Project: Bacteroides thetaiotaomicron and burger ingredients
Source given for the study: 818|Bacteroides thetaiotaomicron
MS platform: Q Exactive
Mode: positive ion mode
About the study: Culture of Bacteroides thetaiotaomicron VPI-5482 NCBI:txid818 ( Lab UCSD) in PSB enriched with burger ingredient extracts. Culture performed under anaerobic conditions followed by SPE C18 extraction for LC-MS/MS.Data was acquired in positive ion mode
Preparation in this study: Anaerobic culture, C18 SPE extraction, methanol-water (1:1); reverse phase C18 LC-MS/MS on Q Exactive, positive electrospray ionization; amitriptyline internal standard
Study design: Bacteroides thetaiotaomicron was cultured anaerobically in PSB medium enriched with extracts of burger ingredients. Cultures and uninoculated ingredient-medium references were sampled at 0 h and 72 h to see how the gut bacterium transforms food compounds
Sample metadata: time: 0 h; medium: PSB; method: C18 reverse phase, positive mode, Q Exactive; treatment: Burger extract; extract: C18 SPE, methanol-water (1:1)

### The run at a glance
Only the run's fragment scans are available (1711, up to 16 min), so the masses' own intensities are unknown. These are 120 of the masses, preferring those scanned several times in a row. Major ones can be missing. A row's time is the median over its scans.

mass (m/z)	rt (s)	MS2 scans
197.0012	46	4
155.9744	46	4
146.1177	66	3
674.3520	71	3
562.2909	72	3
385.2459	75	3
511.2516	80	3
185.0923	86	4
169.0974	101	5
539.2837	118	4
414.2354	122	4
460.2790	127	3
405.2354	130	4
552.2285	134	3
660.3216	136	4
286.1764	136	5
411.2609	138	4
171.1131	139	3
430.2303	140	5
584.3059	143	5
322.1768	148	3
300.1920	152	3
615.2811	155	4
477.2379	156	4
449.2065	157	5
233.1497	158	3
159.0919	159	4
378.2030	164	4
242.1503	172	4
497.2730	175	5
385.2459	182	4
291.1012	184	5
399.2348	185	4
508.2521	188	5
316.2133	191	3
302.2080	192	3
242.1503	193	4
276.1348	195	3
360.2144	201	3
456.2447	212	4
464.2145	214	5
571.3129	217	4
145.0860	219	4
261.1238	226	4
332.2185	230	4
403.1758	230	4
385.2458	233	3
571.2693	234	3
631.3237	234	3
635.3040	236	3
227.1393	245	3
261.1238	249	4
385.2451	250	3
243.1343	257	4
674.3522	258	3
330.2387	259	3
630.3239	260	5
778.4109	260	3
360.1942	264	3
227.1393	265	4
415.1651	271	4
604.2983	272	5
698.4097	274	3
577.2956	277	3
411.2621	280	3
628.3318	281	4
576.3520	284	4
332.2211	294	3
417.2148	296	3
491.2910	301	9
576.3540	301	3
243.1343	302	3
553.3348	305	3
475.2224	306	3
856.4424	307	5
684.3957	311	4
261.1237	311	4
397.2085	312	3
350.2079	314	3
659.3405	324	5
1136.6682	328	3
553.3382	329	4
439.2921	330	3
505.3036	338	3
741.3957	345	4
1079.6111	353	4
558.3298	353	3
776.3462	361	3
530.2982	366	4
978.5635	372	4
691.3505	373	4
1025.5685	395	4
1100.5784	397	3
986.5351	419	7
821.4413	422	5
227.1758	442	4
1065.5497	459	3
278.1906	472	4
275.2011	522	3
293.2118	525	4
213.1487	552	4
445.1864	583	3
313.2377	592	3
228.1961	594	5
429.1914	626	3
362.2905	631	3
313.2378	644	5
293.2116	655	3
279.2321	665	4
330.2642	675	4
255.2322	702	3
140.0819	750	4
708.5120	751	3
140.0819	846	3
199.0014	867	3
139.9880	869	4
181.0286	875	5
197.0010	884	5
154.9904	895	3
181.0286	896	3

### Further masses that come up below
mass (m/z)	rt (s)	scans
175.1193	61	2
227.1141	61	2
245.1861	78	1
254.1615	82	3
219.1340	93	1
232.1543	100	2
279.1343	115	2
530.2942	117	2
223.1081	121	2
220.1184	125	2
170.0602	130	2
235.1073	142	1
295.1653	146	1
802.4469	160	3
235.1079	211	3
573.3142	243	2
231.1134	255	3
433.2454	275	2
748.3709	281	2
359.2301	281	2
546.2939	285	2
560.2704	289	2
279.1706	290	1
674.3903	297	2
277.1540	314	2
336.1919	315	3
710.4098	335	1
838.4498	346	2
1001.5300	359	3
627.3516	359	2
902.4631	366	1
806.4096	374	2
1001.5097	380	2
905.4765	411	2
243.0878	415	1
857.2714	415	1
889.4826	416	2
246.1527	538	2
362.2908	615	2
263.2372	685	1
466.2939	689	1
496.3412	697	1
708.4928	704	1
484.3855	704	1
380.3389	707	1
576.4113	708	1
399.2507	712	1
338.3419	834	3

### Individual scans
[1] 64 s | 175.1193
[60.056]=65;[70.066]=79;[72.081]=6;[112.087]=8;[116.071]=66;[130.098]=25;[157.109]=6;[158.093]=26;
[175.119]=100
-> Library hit: Arginine; C6H14N4O2; [M+H]+; N=C(N)NCCCC(N)C(=O)O.
Annotated peaks: 70.066 = C4H8N+; 72.081 = C4H10N+; 112.087 = C5H10N3+ (loss of CH5NO2); 116.071 = C5H10NO2+ (piece *CCCC(N)C(=O)O); 130.098 = C5H12N3O+ (loss of CH3NO); 157.109 = C6H13N4O+ (loss of H2O); 158.093 = C6H12N3O2+ (loss of NH3); 175.119 = C6H15N4O2+ (precursor)

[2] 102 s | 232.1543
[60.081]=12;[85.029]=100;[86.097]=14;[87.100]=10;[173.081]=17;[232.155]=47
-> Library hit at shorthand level: CAR 4:0 | C11H22NO4 | [M]+. Branching and the place of the chain on the backbone are not determined.
Annotated peaks: 60.081 = C3H10N+; 85.029 = C4H5O2+; 173.081 = C8H13O4+ (loss of C3H9N); 232.155 = C11H22NO4+ (precursor)

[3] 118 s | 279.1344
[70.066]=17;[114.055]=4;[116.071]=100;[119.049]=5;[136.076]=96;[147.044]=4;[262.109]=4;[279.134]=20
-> Level 2: tyrosyl-proline | C14H18N2O4 | [M+H]+ | C(=O)(C(N)Cc1ccc(O)cc1)N1CCCC1C(=O)O.
Annotated peaks: 70.066 = C4H8N+ pyrrolinium (proline/pyrrolidine immonium); 114.055 = C5H8NO2+ (piece *N1CCCC1C(=O)O); 116.071 = C5H10NO2+ (piece *N1CCCC1C(=O)O); 119.049 = C8H7O+; 136.076 = C8H10NO+ tyrosine immonium; 147.044 = C9H7O2+; 279.134 = C14H19N2O4+ (precursor)

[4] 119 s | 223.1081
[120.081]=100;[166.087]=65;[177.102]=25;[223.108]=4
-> [M+H]+, C11H14N2O3, NCC(=O)NC(Cc1ccccc1)C(=O)O, Glycyl-L-phenylalanine [level 2].
Annotated peaks: 120.081 = C8H10N+ phenylalanine immonium; 166.087 = C9H12NO2+ (piece *NC(Cc1ccccc1)C(=O)O); 177.102 = C10H13N2O+ (loss of CH2O2); 223.108 = C11H15N2O3+ (precursor)

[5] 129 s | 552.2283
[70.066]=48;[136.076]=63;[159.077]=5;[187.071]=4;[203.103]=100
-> [M+H]+ of C24H33N5O10; a weak lead is CC(NC(=O)C(N)CC(=O)O)C(=O)NC(Cc1ccc(O)cc1)C(=O)N1CCCC1C(=O)NC(CO)C(=O)O or something close to it. (p = 0.52).
Chance of each structure for C24H33N5O10 [M+H]+: CC(NC(=O)C(N)CC(=O)O)C(=O)NC(Cc1ccc(O)cc1)C(=O)N1CCCC1C(=O)NC(CO)C(=O)O: 0.24; NCC(=O)NC(CCC(=O)O)C(=O)NC(Cc1ccc(O)cc1)C(=O)N1CCCC1C(=O)NC(CO)C(=O)O (in silico): 0.03; not listed: 0.73
Annotated peaks: 70.066 = C4H8N+; 136.076 = C8H10NO+; 159.077 = C6H11N2O3+; 187.071 = C7H11N2O4+; 203.103 = C8H15N2O4+

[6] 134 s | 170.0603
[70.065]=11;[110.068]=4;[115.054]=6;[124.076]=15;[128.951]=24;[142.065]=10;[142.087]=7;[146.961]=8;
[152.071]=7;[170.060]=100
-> Tentatively Indoleacrylic acid, O=C(O)C=Cc1c[nH]c2ccccc12 (C11H9NO2, [M+H-H2O]+).

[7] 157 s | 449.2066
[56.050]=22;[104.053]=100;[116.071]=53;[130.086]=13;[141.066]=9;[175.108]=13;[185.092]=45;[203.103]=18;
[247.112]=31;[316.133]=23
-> [M+H]+ of C18H32N4O7S; a weak lead is CSCCC(NC(=O)C(NC(=O)C(N)C(C)O)C(C)O)C(=O)N1CCCC1C(=O)O or something close to it. (p = 0.56). Likely class: Carboxylic acids and derivatives.
Annotated peaks: 56.050 = C3H6N+; 104.053 = C4H10NS+; 116.071 = C5H10NO2+; 130.086 = C6H12NO2+; 141.066 = C6H9N2O2+; 175.108 = C7H15N2O3+; 185.092 = C8H13N2O3+; 203.103 = C8H15N2O4+; 247.112 = C10H19N2O3S+; 316.133 = C13H22N3O4S+

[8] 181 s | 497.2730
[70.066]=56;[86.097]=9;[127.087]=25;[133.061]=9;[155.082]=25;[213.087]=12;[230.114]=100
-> [M+H]+ of C22H36N6O7; a weak lead is CCC(C)C(NC(=O)C1CCCN1C(=O)CN)C(=O)N1CCCC1C(=O)NC(CC(N)=O)C(=O)O or something close to it. (p = 0.52).
Chance of each structure for C22H36N6O7 [M+H]+: CCC(C)C(NC(=O)C1CCCN1C(=O)CN)C(=O)N1CCCC1C(=O)NC(CC(N)=O)C(=O)O: 0.20; CC(C)CC(NC(=O)C1CCCN1C(=O)CN)C(=O)N1CCCC1C(=O)NC(CC(N)=O)C(=O)O (in silico): 0.06; not listed: 0.74
Annotated peaks: 70.066 = C4H8N+; 86.097 = C5H12N+; 127.087 = C6H11N2O+; 133.061 = C4H9N2O3+; 155.082 = C7H11N2O2+; 213.087 = C9H13N2O4+; 230.114 = C9H16N3O4+

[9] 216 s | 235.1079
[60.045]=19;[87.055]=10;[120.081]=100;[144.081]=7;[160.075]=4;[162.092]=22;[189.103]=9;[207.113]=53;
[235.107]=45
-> [M+H]+ of C12H14N2O3; a weak lead is CYCLO(-PHE-SER), O=C1NC(Cc2ccccc2)C(=O)NC1CO or something close to it. (p = 0.63).
Annotated peaks: 60.045 = C2H6NO+; 87.055 = C3H7N2O+; 120.081 = C8H10N+; 144.081 = C10H10N+ (loss of C2H5NO3); 160.075 = C10H10NO+ (loss of C2H5NO2); 162.092 = C10H12NO+ (loss of C2H3NO2); 189.103 = C11H13N2O+ (loss of CH2O2); 207.113 = C11H15N2O2+ (loss of CO); 235.107 = C12H15N2O3+ (precursor)

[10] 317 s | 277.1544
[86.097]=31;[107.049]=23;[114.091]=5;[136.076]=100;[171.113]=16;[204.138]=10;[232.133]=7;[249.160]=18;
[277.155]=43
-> [M+H]+ of Cyclo(Tyr-Leu) (C15H20N2O3); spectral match. CC(C)CC1NC(=O)C(Cc2ccc(O)cc2)NC1=O No standard was run, so an isomer is possible.
Annotated peaks: 86.097 = C5H12N+; 107.049 = C7H7O+; 114.091 = C6H12NO+; 136.076 = C8H10NO+; 171.113 = C8H15N2O2+; 204.138 = C13H18NO+ (loss of C2H3NO2); 232.133 = C14H18NO2+ (loss of CH3NO); 249.160 = C14H21N2O2+ (loss of CO); 277.155 = C15H21N2O3+ (precursor)

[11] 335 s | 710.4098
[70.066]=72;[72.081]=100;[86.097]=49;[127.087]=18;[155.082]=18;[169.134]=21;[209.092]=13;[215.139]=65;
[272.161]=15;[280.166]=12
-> [M+H]+ of C33H55N7O10; probably CC(C)CC(NC(=O)C(NC(=O)C1CCCN1C(=O)C(N)CCC(=O)O)C(C)C)C(=O)NCC(=O)N1CCCC1C(=O)NC(C(=O)O)C(C)C or a near isomer. (p = 0.74).
Annotated peaks: 70.066 = C4H8N+; 72.081 = C4H10N+; 86.097 = C5H12N+; 127.087 = C6H11N2O+; 155.082 = C7H11N2O2+; 169.134 = C9H17N2O+; 209.092 = C10H13N2O3+; 215.139 = C10H19N2O3+; 272.161 = C12H22N3O4+; 280.166 = C14H22N3O3+

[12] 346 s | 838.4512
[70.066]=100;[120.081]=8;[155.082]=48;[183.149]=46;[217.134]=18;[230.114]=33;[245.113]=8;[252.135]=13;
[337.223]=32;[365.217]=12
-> [M+H]+ of C41H59N9O10; a weak lead is CCC(C)C(NC(=O)C1CCCN1C(=O)CNC(=O)C1CCCN1C(=O)C(Cc1ccccc1)NC(=O)C1CCCN1)C(=O)N1CCCC1C(=O)NC(CC(N)=O)C(=O)O or something close to it. (p = 0.51).
Chance of each structure for C41H59N9O10 [M+H]+: CCC(C)C(NC(=O)C1CCCN1C(=O)CNC(=O)C1CCCN1C(=O)C(Cc1ccccc1)NC(=O)C1CCCN1)C(=O)N1CCCC1C(=O)NC(CC(N)=O)C(=O)O: 0.42; CC(C)CC(NC(=O)C1CCCN1C(=O)CNC(=O)C1CCCN1C(=O)C(Cc1ccccc1)NC(=O)C1CCCN1)C(=O)N1CCCC1C(=O)NC(CC(N)=O)C(=O)O (in silico): 0.03; not listed: 0.55
Annotated peaks: 70.066 = C4H8N+; 120.081 = C8H10N+; 155.082 = C7H11N2O2+; 183.149 = C10H19N2O+; 217.134 = C13H17N2O+; 230.114 = C9H16N3O4+; 245.113 = C10H17N2O5+; 252.135 = C12H18N3O3+; 365.217 = C17H33O8+

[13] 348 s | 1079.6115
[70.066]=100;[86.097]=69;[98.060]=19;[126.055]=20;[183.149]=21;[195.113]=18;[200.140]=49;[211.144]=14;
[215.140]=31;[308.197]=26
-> [M+H]+ of C49H82N12O15; a weak lead is CCC(C)C(NC(=O)C(N)CC(N)=O)C(=O)N1CCCC1C(=O)N1CCCC1C(=O)NC(CC(C)C)C(=O)NC(C(=O)NC(CCC(N)=O)C(=O)NC(C(=O)N1CCCC1C(=O)NC(C(=O)O)C(C)C)C(C)O)C(C)O or something close to it. (p = 0.52).
Chance of each structure for C49H82N12O15 [M+H]+: CCC(C)C(NC(=O)C(N)CC(N)=O)C(=O)N1CCCC1C(=O)N1CCCC1C(=O)NC(CC(C)C)C(=O)NC(C(=O)NC(CCC(N)=O)C(=O)NC(C(=O)N1CCCC1C(=O)NC(C(=O)O)C(C)C)C(C)O)C(C)O: 0.25; not listed: 0.75
Annotated peaks: 70.066 = C4H8N+; 86.097 = C5H12N+; 98.060 = C5H8NO+; 126.055 = C6H8NO2+; 183.149 = C10H19N2O+; 195.113 = C10H15N2O2+; 200.140 = C9H18N3O2+; 211.144 = C11H19N2O2+; 215.140 = C10H19N2O3+; 308.197 = C16H26N3O3+

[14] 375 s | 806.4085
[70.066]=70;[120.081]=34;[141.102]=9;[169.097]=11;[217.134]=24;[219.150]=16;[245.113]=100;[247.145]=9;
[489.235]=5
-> [M+H]+ of C41H55N7O10; probably CC(NC(=O)C(NC(=O)C(N)Cc1ccccc1)C(C)C)C(=O)N1CCCC1C(=O)NC(Cc1ccccc1)C(=O)N1CCCC1C(=O)NC(CCC(=O)O)C(=O)O or a near isomer. (p = 0.74).
Annotated peaks: 70.066 = C4H8N+; 120.081 = C8H10N+; 141.102 = C7H13N2O+; 169.097 = C8H13N2O2+; 217.134 = C13H17N2O+; 219.150 = C13H19N2O+; 245.113 = C10H17N2O5+; 247.145 = C14H19N2O2+; 489.235 = C24H33N4O7+

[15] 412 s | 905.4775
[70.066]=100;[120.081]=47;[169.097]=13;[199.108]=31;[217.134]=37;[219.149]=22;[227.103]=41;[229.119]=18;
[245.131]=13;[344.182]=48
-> [M+H]+ of C46H64N8O11; probably CC(NC(=O)C(NC(=O)C(N)Cc1ccccc1)C(C)C)C(=O)N1CCCC1C(=O)NC(Cc1ccccc1)C(=O)N1CCCC1C(=O)NC(CCC(=O)O)C(=O)NC(C(=O)O)C(C)C or a near isomer. (p = 0.74).
Annotated peaks: 70.066 = C4H8N+; 120.081 = C8H10N+; 169.097 = C8H13N2O2+; 199.108 = C9H15N2O3+; 217.134 = C13H17N2O+; 219.149 = C13H19N2O+; 227.103 = C10H15N2O4+; 229.119 = C10H17N2O4+; 344.182 = C15H26N3O6+

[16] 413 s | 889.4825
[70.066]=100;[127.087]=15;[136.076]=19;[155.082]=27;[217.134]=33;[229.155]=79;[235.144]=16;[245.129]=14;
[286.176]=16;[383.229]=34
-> [M+H]+ of C46H64N8O10; a weak lead is CCC(C)C(NC(=O)C1CCCN1C(=O)CNC(=O)C1CCCN1C(=O)C(Cc1ccccc1)NC(=O)C1CCCN1C(=O)C(Cc1ccc(O)cc1)NC(=O)C(N)C(C)C)C(=O)O or something close to it. (p = 0.52).
Chance of each structure for C46H64N8O10 [M+H]+: CCC(C)C(NC(=O)C1CCCN1C(=O)CNC(=O)C1CCCN1C(=O)C(Cc1ccccc1)NC(=O)C1CCCN1C(=O)C(Cc1ccc(O)cc1)NC(=O)C(N)C(C)C)C(=O)O: 0.23; CCC(C)C(NC(=O)C1CCCN1C(=O)CNC(=O)C1CCCN1C(=O)C(Cc1ccccc1)NC(=O)C1CCCN1C(=O)C(NC(=O)C(N)Cc1ccc(O)cc1)C(C)C)C(=O)O (in silico): 0.03; not listed: 0.74
Annotated peaks: 70.066 = C4H8N+; 127.087 = C6H11N2O+; 136.076 = C8H10NO+; 155.082 = C7H11N2O2+; 217.134 = C13H17N2O+; 229.155 = C11H21N2O3+; 235.144 = C13H19N2O2+; 245.129 = C14H17N2O2+; 286.176 = C13H24N3O4+

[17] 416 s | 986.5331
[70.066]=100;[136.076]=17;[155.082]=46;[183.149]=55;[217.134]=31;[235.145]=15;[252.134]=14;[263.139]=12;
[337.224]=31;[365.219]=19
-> [M+H]+ of C51H71N9O11; a weak lead is CCC(C)C(NC(=O)C1CCCN1C(=O)CNC(=O)C1CCCN1C(=O)C(Cc1ccccc1)NC(=O)C1CCCN1C(=O)C(Cc1ccc(O)cc1)NC(=O)C(N)C(C)C)C(=O)N1CCCC1C(=O)O or something close to it. (p = 0.52).
Chance of each structure for C51H71N9O11 [M+H]+: CCC(C)C(NC(=O)C1CCCN1C(=O)CNC(=O)C1CCCN1C(=O)C(Cc1ccccc1)NC(=O)C1CCCN1C(=O)C(Cc1ccc(O)cc1)NC(=O)C(N)C(C)C)C(=O)N1CCCC1C(=O)O: 0.35; not listed: 0.65
Annotated peaks: 70.066 = C4H8N+; 136.076 = C8H10NO+; 155.082 = C7H11N2O2+; 183.149 = C10H19N2O+; 217.134 = C13H17N2O+; 235.145 = C13H19N2O2+; 252.134 = C12H18N3O3+; 263.139 = C14H19N2O3+; 337.224 = C17H29N4O3+; 365.219 = C18H29N4O4+

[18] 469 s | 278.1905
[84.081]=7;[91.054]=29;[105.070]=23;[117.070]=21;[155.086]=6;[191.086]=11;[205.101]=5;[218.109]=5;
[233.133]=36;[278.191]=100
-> C20H23N, seen as [M+H]+. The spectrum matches Amitriptyline, CN(C)CCC=C1c2ccccc2CCc2ccccc21 (MSI level 2).
Annotated peaks: 84.081 = C5H10N+; 91.054 = C7H7+ benzyl/tropylium; 105.070 = C8H9+; 117.070 = C9H9+; 155.086 = C12H11+; 191.086 = C15H11+ (loss of C5H13N); 205.101 = C16H13+ (piece *C=C1c2ccccc2CCc2ccccc21); 218.109 = C17H14+•; 233.133 = C18H17+ (loss of C2H7N); 278.191 = C20H24N+ (precursor)

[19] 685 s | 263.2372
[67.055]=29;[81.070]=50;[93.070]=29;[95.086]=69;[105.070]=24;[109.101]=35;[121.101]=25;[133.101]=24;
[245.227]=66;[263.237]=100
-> Level 2: 2,4,6-Tri-tert-butylphenol | C18H30O | [M+H]+ | c1(O)c(C(C)(C)C)cc(C(C)(C)C)cc1C(C)(C)C.
Annotated peaks: 67.055 = C5H7+; 81.070 = C6H9+; 93.070 = C7H9+; 95.086 = C7H11+; 105.070 = C8H9+; 109.101 = C8H13+; 121.101 = C9H13+; 133.101 = C10H13+; 245.227 = C18H29+ (loss of H2O); 263.237 = C18H31O+ (precursor)

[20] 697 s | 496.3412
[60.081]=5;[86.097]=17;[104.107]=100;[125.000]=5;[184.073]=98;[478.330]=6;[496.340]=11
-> Lipid: LPC 16:0 (C24H50NO7P, [M+H]+).
Annotated peaks: 60.081 = C3H10N+; 86.097 = C5H12N+; 104.107 = C5H14NO+; 125.000 = C2H6O4P+; 184.073 = C5H15NO4P+; 478.330 = C24H49NO6P+ (loss of H2O); 496.340 = C24H51NO7P+ (precursor)

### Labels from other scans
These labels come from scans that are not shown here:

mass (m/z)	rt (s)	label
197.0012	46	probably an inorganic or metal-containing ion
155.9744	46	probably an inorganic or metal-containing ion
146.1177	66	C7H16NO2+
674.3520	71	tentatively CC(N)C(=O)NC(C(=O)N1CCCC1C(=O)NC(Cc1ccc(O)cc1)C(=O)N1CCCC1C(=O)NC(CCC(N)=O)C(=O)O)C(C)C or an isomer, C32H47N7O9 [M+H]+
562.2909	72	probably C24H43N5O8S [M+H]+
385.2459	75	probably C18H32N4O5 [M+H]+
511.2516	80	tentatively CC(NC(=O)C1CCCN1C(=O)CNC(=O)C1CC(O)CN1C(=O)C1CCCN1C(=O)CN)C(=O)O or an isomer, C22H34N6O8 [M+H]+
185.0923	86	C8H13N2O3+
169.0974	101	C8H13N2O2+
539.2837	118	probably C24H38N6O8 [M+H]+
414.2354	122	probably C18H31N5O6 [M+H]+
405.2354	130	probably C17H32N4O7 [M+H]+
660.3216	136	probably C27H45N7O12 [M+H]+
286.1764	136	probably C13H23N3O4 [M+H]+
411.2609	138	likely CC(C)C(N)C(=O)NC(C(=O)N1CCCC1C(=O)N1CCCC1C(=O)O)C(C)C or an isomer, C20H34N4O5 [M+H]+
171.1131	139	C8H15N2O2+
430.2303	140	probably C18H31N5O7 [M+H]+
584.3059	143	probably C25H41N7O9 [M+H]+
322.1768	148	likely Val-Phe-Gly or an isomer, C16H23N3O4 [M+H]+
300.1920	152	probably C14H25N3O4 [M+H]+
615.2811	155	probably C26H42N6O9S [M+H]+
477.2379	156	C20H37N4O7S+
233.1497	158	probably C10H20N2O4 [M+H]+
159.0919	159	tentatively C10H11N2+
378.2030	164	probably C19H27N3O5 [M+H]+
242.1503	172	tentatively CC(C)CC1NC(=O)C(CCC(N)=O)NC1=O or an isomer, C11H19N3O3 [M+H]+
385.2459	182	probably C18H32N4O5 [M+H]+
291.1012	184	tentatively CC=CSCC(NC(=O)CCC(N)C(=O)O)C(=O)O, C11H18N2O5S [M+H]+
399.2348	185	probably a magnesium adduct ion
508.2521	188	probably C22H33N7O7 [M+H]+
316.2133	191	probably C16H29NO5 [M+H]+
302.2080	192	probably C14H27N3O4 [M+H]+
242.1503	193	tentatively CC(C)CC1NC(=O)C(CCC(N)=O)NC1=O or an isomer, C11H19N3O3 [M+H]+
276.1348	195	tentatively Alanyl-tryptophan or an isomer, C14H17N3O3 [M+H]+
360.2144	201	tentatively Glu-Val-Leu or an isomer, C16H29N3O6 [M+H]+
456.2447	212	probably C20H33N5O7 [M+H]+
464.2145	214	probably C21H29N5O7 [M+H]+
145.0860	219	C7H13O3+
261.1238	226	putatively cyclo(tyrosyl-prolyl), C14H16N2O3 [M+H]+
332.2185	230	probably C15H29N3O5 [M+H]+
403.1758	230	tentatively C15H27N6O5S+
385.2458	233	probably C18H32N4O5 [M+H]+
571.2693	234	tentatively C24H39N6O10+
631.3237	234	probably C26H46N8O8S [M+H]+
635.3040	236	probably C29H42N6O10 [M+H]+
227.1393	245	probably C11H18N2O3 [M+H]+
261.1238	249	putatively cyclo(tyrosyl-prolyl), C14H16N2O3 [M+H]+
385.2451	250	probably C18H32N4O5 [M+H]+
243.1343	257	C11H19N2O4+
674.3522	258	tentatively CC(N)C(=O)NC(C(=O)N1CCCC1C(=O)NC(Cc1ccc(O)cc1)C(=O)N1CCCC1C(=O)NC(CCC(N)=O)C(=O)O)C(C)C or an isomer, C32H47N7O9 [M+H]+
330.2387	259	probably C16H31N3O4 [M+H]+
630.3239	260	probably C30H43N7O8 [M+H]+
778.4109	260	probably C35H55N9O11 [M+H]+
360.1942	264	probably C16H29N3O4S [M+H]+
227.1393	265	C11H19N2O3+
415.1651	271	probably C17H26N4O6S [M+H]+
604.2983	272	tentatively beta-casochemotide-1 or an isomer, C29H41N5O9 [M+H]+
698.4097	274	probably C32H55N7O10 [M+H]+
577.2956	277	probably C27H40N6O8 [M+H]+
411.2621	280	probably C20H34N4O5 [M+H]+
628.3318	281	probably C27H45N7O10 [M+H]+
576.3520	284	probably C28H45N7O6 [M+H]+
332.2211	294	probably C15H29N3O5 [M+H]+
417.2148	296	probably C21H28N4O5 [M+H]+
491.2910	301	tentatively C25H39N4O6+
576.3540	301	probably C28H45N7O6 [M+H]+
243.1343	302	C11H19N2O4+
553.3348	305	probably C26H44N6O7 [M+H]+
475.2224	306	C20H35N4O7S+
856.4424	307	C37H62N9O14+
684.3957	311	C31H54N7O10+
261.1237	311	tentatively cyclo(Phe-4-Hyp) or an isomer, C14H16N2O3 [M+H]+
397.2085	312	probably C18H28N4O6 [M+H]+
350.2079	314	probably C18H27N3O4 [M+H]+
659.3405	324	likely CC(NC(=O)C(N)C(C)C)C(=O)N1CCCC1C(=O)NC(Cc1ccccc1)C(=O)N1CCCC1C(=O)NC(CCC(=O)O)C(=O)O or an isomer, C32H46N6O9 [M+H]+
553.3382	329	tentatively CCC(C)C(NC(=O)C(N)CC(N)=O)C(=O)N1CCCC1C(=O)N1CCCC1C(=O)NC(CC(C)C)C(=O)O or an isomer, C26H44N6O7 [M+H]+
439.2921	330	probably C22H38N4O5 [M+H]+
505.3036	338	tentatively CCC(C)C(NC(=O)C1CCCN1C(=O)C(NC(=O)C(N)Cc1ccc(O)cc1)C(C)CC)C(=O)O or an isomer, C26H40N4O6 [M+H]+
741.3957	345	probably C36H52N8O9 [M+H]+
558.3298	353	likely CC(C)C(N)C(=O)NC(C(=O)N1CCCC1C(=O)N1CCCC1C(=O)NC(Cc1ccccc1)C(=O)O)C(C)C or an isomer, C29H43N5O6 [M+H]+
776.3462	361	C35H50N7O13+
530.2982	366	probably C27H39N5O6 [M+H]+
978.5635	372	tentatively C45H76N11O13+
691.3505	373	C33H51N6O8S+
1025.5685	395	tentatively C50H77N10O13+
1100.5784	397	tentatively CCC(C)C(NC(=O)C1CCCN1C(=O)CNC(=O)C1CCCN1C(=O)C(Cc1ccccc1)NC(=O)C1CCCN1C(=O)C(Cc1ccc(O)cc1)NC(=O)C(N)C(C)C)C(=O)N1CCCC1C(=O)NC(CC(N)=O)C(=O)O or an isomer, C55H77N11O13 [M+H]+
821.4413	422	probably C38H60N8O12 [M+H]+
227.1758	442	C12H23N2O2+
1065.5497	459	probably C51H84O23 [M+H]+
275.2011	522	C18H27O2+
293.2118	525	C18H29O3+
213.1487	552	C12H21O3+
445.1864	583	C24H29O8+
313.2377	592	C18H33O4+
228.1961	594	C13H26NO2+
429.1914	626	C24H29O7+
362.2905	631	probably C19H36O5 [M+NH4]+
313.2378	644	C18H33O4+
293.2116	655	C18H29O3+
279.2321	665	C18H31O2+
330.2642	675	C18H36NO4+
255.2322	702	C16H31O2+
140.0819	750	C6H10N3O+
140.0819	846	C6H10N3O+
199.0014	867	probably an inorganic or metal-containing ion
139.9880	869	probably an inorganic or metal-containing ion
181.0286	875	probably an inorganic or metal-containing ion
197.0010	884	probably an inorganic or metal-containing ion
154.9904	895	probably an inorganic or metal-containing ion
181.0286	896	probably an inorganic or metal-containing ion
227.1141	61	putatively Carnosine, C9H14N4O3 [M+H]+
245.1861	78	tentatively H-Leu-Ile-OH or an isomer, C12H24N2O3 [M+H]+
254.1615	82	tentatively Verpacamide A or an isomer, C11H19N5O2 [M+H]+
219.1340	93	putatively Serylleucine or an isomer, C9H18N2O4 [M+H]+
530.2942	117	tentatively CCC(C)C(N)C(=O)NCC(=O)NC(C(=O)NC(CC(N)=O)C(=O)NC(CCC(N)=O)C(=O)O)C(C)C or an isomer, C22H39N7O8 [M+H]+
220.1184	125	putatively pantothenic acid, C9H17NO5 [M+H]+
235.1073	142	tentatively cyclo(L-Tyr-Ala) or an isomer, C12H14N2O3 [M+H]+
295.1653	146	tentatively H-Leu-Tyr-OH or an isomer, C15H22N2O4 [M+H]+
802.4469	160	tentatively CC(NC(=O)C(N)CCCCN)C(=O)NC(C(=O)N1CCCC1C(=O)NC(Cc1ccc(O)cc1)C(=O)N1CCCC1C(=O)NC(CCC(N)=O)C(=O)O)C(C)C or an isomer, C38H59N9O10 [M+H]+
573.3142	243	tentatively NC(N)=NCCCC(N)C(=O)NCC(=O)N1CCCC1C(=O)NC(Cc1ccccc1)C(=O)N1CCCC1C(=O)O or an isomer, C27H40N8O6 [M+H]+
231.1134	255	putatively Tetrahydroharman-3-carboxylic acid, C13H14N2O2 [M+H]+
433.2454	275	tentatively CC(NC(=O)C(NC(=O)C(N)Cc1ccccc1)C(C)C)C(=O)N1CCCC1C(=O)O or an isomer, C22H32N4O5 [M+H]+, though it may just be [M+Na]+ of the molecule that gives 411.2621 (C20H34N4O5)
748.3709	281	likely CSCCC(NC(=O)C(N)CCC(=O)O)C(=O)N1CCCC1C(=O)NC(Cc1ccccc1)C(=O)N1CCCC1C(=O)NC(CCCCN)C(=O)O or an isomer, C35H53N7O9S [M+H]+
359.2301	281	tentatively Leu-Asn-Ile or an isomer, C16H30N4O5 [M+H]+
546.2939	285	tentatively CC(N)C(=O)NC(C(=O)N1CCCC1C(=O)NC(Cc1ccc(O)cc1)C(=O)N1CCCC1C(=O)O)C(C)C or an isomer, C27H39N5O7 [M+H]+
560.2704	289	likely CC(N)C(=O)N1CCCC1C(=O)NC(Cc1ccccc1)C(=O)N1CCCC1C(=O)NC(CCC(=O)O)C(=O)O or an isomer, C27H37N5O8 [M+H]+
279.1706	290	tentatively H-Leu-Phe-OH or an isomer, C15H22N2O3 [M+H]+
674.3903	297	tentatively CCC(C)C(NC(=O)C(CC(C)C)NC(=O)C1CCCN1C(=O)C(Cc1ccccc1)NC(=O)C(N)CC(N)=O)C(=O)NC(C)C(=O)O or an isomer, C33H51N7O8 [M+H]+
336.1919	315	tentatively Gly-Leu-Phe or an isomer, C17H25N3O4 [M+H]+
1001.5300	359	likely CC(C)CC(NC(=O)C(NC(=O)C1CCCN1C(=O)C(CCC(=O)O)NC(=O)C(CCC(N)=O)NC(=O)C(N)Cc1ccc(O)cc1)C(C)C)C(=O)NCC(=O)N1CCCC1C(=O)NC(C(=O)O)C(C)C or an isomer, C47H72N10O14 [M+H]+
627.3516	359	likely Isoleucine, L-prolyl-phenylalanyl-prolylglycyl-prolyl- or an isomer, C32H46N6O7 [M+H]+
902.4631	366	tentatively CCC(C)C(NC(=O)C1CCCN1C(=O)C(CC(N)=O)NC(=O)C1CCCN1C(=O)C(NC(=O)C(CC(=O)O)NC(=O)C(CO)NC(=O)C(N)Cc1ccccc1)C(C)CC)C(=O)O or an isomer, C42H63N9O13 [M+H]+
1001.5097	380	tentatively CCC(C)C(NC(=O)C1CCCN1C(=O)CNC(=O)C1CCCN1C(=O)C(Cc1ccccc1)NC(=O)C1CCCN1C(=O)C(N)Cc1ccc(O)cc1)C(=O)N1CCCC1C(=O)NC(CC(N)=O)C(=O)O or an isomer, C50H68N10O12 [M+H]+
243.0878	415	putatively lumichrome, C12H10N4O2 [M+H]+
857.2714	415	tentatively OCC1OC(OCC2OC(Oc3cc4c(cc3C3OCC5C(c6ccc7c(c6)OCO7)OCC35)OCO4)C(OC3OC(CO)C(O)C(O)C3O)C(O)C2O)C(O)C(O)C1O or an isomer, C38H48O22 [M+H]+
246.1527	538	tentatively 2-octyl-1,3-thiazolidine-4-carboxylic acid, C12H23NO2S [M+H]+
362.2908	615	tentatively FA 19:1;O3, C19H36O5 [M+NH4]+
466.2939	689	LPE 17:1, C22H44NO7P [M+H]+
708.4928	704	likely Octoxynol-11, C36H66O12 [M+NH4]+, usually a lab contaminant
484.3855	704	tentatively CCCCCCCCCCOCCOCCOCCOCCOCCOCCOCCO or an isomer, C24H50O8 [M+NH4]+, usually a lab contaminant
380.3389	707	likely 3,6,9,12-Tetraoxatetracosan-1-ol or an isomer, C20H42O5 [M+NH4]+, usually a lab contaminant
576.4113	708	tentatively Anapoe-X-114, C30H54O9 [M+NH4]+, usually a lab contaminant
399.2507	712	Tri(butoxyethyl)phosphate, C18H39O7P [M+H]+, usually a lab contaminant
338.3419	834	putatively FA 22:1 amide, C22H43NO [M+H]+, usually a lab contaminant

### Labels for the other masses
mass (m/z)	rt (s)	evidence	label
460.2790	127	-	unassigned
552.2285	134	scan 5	tentatively CC(NC(=O)C(N)CC(=O)O)C(=O)NC(Cc1ccc(O)cc1)C(=O)N1CCCC1C(=O)NC(CO)C(=O)O or an isomer, C24H33N5O10 [M+H]+
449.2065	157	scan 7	tentatively CSCCC(NC(=O)C(NC(=O)C(N)C(C)O)C(C)O)C(=O)N1CCCC1C(=O)O or an isomer, C18H32N4O7S [M+H]+
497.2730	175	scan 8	tentatively CCC(C)C(NC(=O)C1CCCN1C(=O)CN)C(=O)N1CCCC1C(=O)NC(CC(N)=O)C(=O)O or an isomer, C22H36N6O7 [M+H]+
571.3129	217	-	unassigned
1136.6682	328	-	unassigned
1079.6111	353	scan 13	tentatively CCC(C)C(NC(=O)C(N)CC(N)=O)C(=O)N1CCCC1C(=O)N1CCCC1C(=O)NC(CC(C)C)C(=O)NC(C(=O)NC(CCC(N)=O)C(=O)NC(C(=O)N1CCCC1C(=O)NC(C(=O)O)C(C)C)C(C)O)C(C)O or an isomer, C49H82N12O15 [M+H]+
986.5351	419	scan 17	tentatively CCC(C)C(NC(=O)C1CCCN1C(=O)CNC(=O)C1CCCN1C(=O)C(Cc1ccccc1)NC(=O)C1CCCN1C(=O)C(Cc1ccc(O)cc1)NC(=O)C(N)C(C)C)C(=O)N1CCCC1C(=O)O or an isomer, C51H71N9O11 [M+H]+
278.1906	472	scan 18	putatively Amitriptyline, C20H23N [M+H]+
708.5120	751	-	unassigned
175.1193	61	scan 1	putatively Arginine, C6H14N4O2 [M+H]+
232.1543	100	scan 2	putatively CAR 4:0, C11H22NO4 [M]+
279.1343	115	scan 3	putatively tyrosyl-proline, C14H18N2O4 [M+H]+
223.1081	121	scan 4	putatively Glycyl-L-phenylalanine, C11H14N2O3 [M+H]+
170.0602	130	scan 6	tentatively Indoleacrylic acid, C11H9NO2 [M+H-H2O]+
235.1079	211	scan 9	tentatively CYCLO(-PHE-SER) or an isomer, C12H14N2O3 [M+H]+
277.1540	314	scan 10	putatively Cyclo(Tyr-Leu) or an isomer, C15H20N2O3 [M+H]+
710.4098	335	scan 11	likely CC(C)CC(NC(=O)C(NC(=O)C1CCCN1C(=O)C(N)CCC(=O)O)C(C)C)C(=O)NCC(=O)N1CCCC1C(=O)NC(C(=O)O)C(C)C or an isomer, C33H55N7O10 [M+H]+
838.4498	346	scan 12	tentatively CCC(C)C(NC(=O)C1CCCN1C(=O)CNC(=O)C1CCCN1C(=O)C(Cc1ccccc1)NC(=O)C1CCCN1)C(=O)N1CCCC1C(=O)NC(CC(N)=O)C(=O)O or an isomer, C41H59N9O10 [M+H]+
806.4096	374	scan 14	likely CC(NC(=O)C(NC(=O)C(N)Cc1ccccc1)C(C)C)C(=O)N1CCCC1C(=O)NC(Cc1ccccc1)C(=O)N1CCCC1C(=O)NC(CCC(=O)O)C(=O)O or an isomer, C41H55N7O10 [M+H]+
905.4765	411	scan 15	likely CC(NC(=O)C(NC(=O)C(N)Cc1ccccc1)C(C)C)C(=O)N1CCCC1C(=O)NC(Cc1ccccc1)C(=O)N1CCCC1C(=O)NC(CCC(=O)O)C(=O)NC(C(=O)O)C(C)C or an isomer, C46H64N8O11 [M+H]+
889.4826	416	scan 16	tentatively CCC(C)C(NC(=O)C1CCCN1C(=O)CNC(=O)C1CCCN1C(=O)C(Cc1ccccc1)NC(=O)C1CCCN1C(=O)C(Cc1ccc(O)cc1)NC(=O)C(N)C(C)C)C(=O)O or an isomer, C46H64N8O10 [M+H]+
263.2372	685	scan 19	putatively 2,4,6-Tri-tert-butylphenol, C18H30O [M+H]+, usually a lab contaminant
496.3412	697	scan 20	LPC 16:0, C24H50NO7P [M+H]+

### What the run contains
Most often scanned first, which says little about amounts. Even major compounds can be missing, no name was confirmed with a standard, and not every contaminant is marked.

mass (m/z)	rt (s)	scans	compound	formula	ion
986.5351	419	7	tentatively CCC(C)C(NC(=O)C1CCCN1C(=O)CNC(=O)C1CCCN1C(=O)C(Cc1ccccc1)NC(=O)C1CCCN1C(=O)C(Cc1ccc(O)cc1)NC(=O)C(N)C(C)C)C(=O)N1CCCC1C(=O)O or an isomer	C51H71N9O11	[M+H]+
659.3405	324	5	likely CC(NC(=O)C(N)C(C)C)C(=O)N1CCCC1C(=O)NC(Cc1ccccc1)C(=O)N1CCCC1C(=O)NC(CCC(=O)O)C(=O)O or an isomer	C32H46N6O9	[M+H]+
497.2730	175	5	tentatively CCC(C)C(NC(=O)C1CCCN1C(=O)CN)C(=O)N1CCCC1C(=O)NC(CC(N)=O)C(=O)O or an isomer	C22H36N6O7	[M+H]+
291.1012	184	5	tentatively CC=CSCC(NC(=O)CCC(N)C(=O)O)C(=O)O	C11H18N2O5S	[M+H]+
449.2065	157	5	tentatively CSCCC(NC(=O)C(NC(=O)C(N)C(C)O)C(C)O)C(=O)N1CCCC1C(=O)O or an isomer	C18H32N4O7S	[M+H]+
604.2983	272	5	tentatively beta-casochemotide-1 or an isomer	C29H41N5O9	[M+H]+
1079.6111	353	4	tentatively CCC(C)C(NC(=O)C(N)CC(N)=O)C(=O)N1CCCC1C(=O)N1CCCC1C(=O)NC(CC(C)C)C(=O)NC(C(=O)NC(CCC(N)=O)C(=O)NC(C(=O)N1CCCC1C(=O)NC(C(=O)O)C(C)C)C(C)O)C(C)O or an isomer	C49H82N12O15	[M+H]+
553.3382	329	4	tentatively CCC(C)C(NC(=O)C(N)CC(N)=O)C(=O)N1CCCC1C(=O)N1CCCC1C(=O)NC(CC(C)C)C(=O)O or an isomer	C26H44N6O7	[M+H]+
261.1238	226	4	putatively cyclo(tyrosyl-prolyl)	C14H16N2O3	[M+H]+
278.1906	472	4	putatively Amitriptyline	C20H23N	[M+H]+
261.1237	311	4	tentatively cyclo(Phe-4-Hyp) or an isomer	C14H16N2O3	[M+H]+
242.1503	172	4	tentatively CC(C)CC1NC(=O)C(CCC(N)=O)NC1=O or an isomer	C11H19N3O3	[M+H]+
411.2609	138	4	likely CC(C)C(N)C(=O)NC(C(=O)N1CCCC1C(=O)N1CCCC1C(=O)O)C(C)C or an isomer	C20H34N4O5	[M+H]+
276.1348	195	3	tentatively Alanyl-tryptophan or an isomer	C14H17N3O3	[M+H]+
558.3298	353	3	likely CC(C)C(N)C(=O)NC(C(=O)N1CCCC1C(=O)N1CCCC1C(=O)NC(Cc1ccccc1)C(=O)O)C(C)C or an isomer	C29H43N5O6	[M+H]+
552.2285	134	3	tentatively CC(NC(=O)C(N)CC(=O)O)C(=O)NC(Cc1ccc(O)cc1)C(=O)N1CCCC1C(=O)NC(CO)C(=O)O or an isomer	C24H33N5O10	[M+H]+
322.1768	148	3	likely Val-Phe-Gly or an isomer	C16H23N3O4	[M+H]+
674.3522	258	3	tentatively CC(N)C(=O)NC(C(=O)N1CCCC1C(=O)NC(Cc1ccc(O)cc1)C(=O)N1CCCC1C(=O)NC(CCC(N)=O)C(=O)O)C(C)C or an isomer	C32H47N7O9	[M+H]+
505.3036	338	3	tentatively CCC(C)C(NC(=O)C1CCCN1C(=O)C(NC(=O)C(N)Cc1ccc(O)cc1)C(C)CC)C(=O)O or an isomer	C26H40N4O6	[M+H]+
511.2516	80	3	tentatively CC(NC(=O)C1CCCN1C(=O)CNC(=O)C1CC(O)CN1C(=O)C1CCCN1C(=O)CN)C(=O)O or an isomer	C22H34N6O8	[M+H]+
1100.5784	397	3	tentatively CCC(C)C(NC(=O)C1CCCN1C(=O)CNC(=O)C1CCCN1C(=O)C(Cc1ccccc1)NC(=O)C1CCCN1C(=O)C(Cc1ccc(O)cc1)NC(=O)C(N)C(C)C)C(=O)N1CCCC1C(=O)NC(CC(N)=O)C(=O)O or an isomer	C55H77N11O13	[M+H]+
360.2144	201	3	tentatively Glu-Val-Leu or an isomer	C16H29N3O6	[M+H]+
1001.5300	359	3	likely CC(C)CC(NC(=O)C(NC(=O)C1CCCN1C(=O)C(CCC(=O)O)NC(=O)C(CCC(N)=O)NC(=O)C(N)Cc1ccc(O)cc1)C(C)C)C(=O)NCC(=O)N1CCCC1C(=O)NC(C(=O)O)C(C)C or an isomer	C47H72N10O14	[M+H]+
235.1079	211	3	tentatively CYCLO(-PHE-SER) or an isomer	C12H14N2O3	[M+H]+
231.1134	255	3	putatively Tetrahydroharman-3-carboxylic acid	C13H14N2O2	[M+H]+
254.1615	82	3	tentatively Verpacamide A or an isomer	C11H19N5O2	[M+H]+
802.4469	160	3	tentatively CC(NC(=O)C(N)CCCCN)C(=O)NC(C(=O)N1CCCC1C(=O)NC(Cc1ccc(O)cc1)C(=O)N1CCCC1C(=O)NC(CCC(N)=O)C(=O)O)C(C)C or an isomer	C38H59N9O10	[M+H]+
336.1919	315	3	tentatively Gly-Leu-Phe or an isomer	C17H25N3O4	[M+H]+
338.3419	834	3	putatively FA 22:1 amide, usually a lab contaminant	C22H43NO	[M+H]+
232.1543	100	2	putatively CAR 4:0	C11H22NO4	[M]+
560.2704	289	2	likely CC(N)C(=O)N1CCCC1C(=O)NC(Cc1ccccc1)C(=O)N1CCCC1C(=O)NC(CCC(=O)O)C(=O)O or an isomer	C27H37N5O8	[M+H]+
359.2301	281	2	tentatively Leu-Asn-Ile or an isomer	C16H30N4O5	[M+H]+
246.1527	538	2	tentatively 2-octyl-1,3-thiazolidine-4-carboxylic acid	C12H23NO2S	[M+H]+
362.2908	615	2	tentatively FA 19:1;O3	C19H36O5	[M+NH4]+
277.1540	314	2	putatively Cyclo(Tyr-Leu) or an isomer	C15H20N2O3	[M+H]+
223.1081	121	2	putatively Glycyl-L-phenylalanine	C11H14N2O3	[M+H]+
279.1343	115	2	putatively tyrosyl-proline	C14H18N2O4	[M+H]+
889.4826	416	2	tentatively CCC(C)C(NC(=O)C1CCCN1C(=O)CNC(=O)C1CCCN1C(=O)C(Cc1ccccc1)NC(=O)C1CCCN1C(=O)C(Cc1ccc(O)cc1)NC(=O)C(N)C(C)C)C(=O)O or an isomer	C46H64N8O10	[M+H]+
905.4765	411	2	likely CC(NC(=O)C(NC(=O)C(N)Cc1ccccc1)C(C)C)C(=O)N1CCCC1C(=O)NC(Cc1ccccc1)C(=O)N1CCCC1C(=O)NC(CCC(=O)O)C(=O)NC(C(=O)O)C(C)C or an isomer	C46H64N8O11	[M+H]+
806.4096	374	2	likely CC(NC(=O)C(NC(=O)C(N)Cc1ccccc1)C(C)C)C(=O)N1CCCC1C(=O)NC(Cc1ccccc1)C(=O)N1CCCC1C(=O)NC(CCC(=O)O)C(=O)O or an isomer	C41H55N7O10	[M+H]+
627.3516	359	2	likely Isoleucine, L-prolyl-phenylalanyl-prolylglycyl-prolyl- or an isomer	C32H46N6O7	[M+H]+
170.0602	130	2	tentatively Indoleacrylic acid	C11H9NO2	[M+H-H2O]+
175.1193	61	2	putatively Arginine	C6H14N4O2	[M+H]+
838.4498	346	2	tentatively CCC(C)C(NC(=O)C1CCCN1C(=O)CNC(=O)C1CCCN1C(=O)C(Cc1ccccc1)NC(=O)C1CCCN1)C(=O)N1CCCC1C(=O)NC(CC(N)=O)C(=O)O or an isomer	C41H59N9O10	[M+H]+
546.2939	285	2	tentatively CC(N)C(=O)NC(C(=O)N1CCCC1C(=O)NC(Cc1ccc(O)cc1)C(=O)N1CCCC1C(=O)O)C(C)C or an isomer	C27H39N5O7	[M+H]+
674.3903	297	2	tentatively CCC(C)C(NC(=O)C(CC(C)C)NC(=O)C1CCCN1C(=O)C(Cc1ccccc1)NC(=O)C(N)CC(N)=O)C(=O)NC(C)C(=O)O or an isomer	C33H51N7O8	[M+H]+
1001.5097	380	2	tentatively CCC(C)C(NC(=O)C1CCCN1C(=O)CNC(=O)C1CCCN1C(=O)C(Cc1ccccc1)NC(=O)C1CCCN1C(=O)C(N)Cc1ccc(O)cc1)C(=O)N1CCCC1C(=O)NC(CC(N)=O)C(=O)O or an isomer	C50H68N10O12	[M+H]+
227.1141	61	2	putatively Carnosine	C9H14N4O3	[M+H]+
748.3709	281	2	likely CSCCC(NC(=O)C(N)CCC(=O)O)C(=O)N1CCCC1C(=O)NC(Cc1ccccc1)C(=O)N1CCCC1C(=O)NC(CCCCN)C(=O)O or an isomer	C35H53N7O9S	[M+H]+
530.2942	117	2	tentatively CCC(C)C(N)C(=O)NCC(=O)NC(C(=O)NC(CC(N)=O)C(=O)NC(CCC(N)=O)C(=O)O)C(C)C or an isomer	C22H39N7O8	[M+H]+
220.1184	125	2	putatively pantothenic acid	C9H17NO5	[M+H]+
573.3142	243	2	tentatively NC(N)=NCCCC(N)C(=O)NCC(=O)N1CCCC1C(=O)NC(Cc1ccccc1)C(=O)N1CCCC1C(=O)O or an isomer	C27H40N8O6	[M+H]+
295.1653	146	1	tentatively H-Leu-Tyr-OH or an isomer	C15H22N2O4	[M+H]+
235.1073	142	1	tentatively cyclo(L-Tyr-Ala) or an isomer	C12H14N2O3	[M+H]+
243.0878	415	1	putatively lumichrome	C12H10N4O2	[M+H]+
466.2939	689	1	LPE 17:1	C22H44NO7P	[M+H]+
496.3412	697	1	LPC 16:0	C24H50NO7P	[M+H]+
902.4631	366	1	tentatively CCC(C)C(NC(=O)C1CCCN1C(=O)C(CC(N)=O)NC(=O)C1CCCN1C(=O)C(NC(=O)C(CC(=O)O)NC(=O)C(CO)NC(=O)C(N)Cc1ccccc1)C(C)CC)C(=O)O or an isomer	C42H63N9O13	[M+H]+
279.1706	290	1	tentatively H-Leu-Phe-OH or an isomer	C15H22N2O3	[M+H]+
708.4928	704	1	likely Octoxynol-11, usually a lab contaminant	C36H66O12	[M+NH4]+
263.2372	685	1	putatively 2,4,6-Tri-tert-butylphenol, usually a lab contaminant	C18H30O	[M+H]+
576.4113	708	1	tentatively Anapoe-X-114, usually a lab contaminant	C30H54O9	[M+NH4]+
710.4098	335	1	likely CC(C)CC(NC(=O)C(NC(=O)C1CCCN1C(=O)C(N)CCC(=O)O)C(C)C)C(=O)NCC(=O)N1CCCC1C(=O)NC(C(=O)O)C(C)C or an isomer	C33H55N7O10	[M+H]+
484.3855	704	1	tentatively CCCCCCCCCCOCCOCCOCCOCCOCCOCCOCCO or an isomer, usually a lab contaminant	C24H50O8	[M+NH4]+
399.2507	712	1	Tri(butoxyethyl)phosphate, usually a lab contaminant	C18H39O7P	[M+H]+
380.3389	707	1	likely 3,6,9,12-Tetraoxatetracosan-1-ol or an isomer, usually a lab contaminant	C20H42O5	[M+NH4]+
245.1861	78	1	tentatively H-Leu-Ile-OH or an isomer	C12H24N2O3	[M+H]+
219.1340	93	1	putatively Serylleucine or an isomer	C9H18N2O4	[M+H]+
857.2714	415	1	tentatively OCC1OC(OCC2OC(Oc3cc4c(cc3C3OCC5C(c6ccc7c(c6)OCO7)OCC35)OCO4)C(OC3OC(CO)C(O)C(O)C3O)C(O)C2O)C(O)C(O)C1O or an isomer	C38H48O22	[M+H]+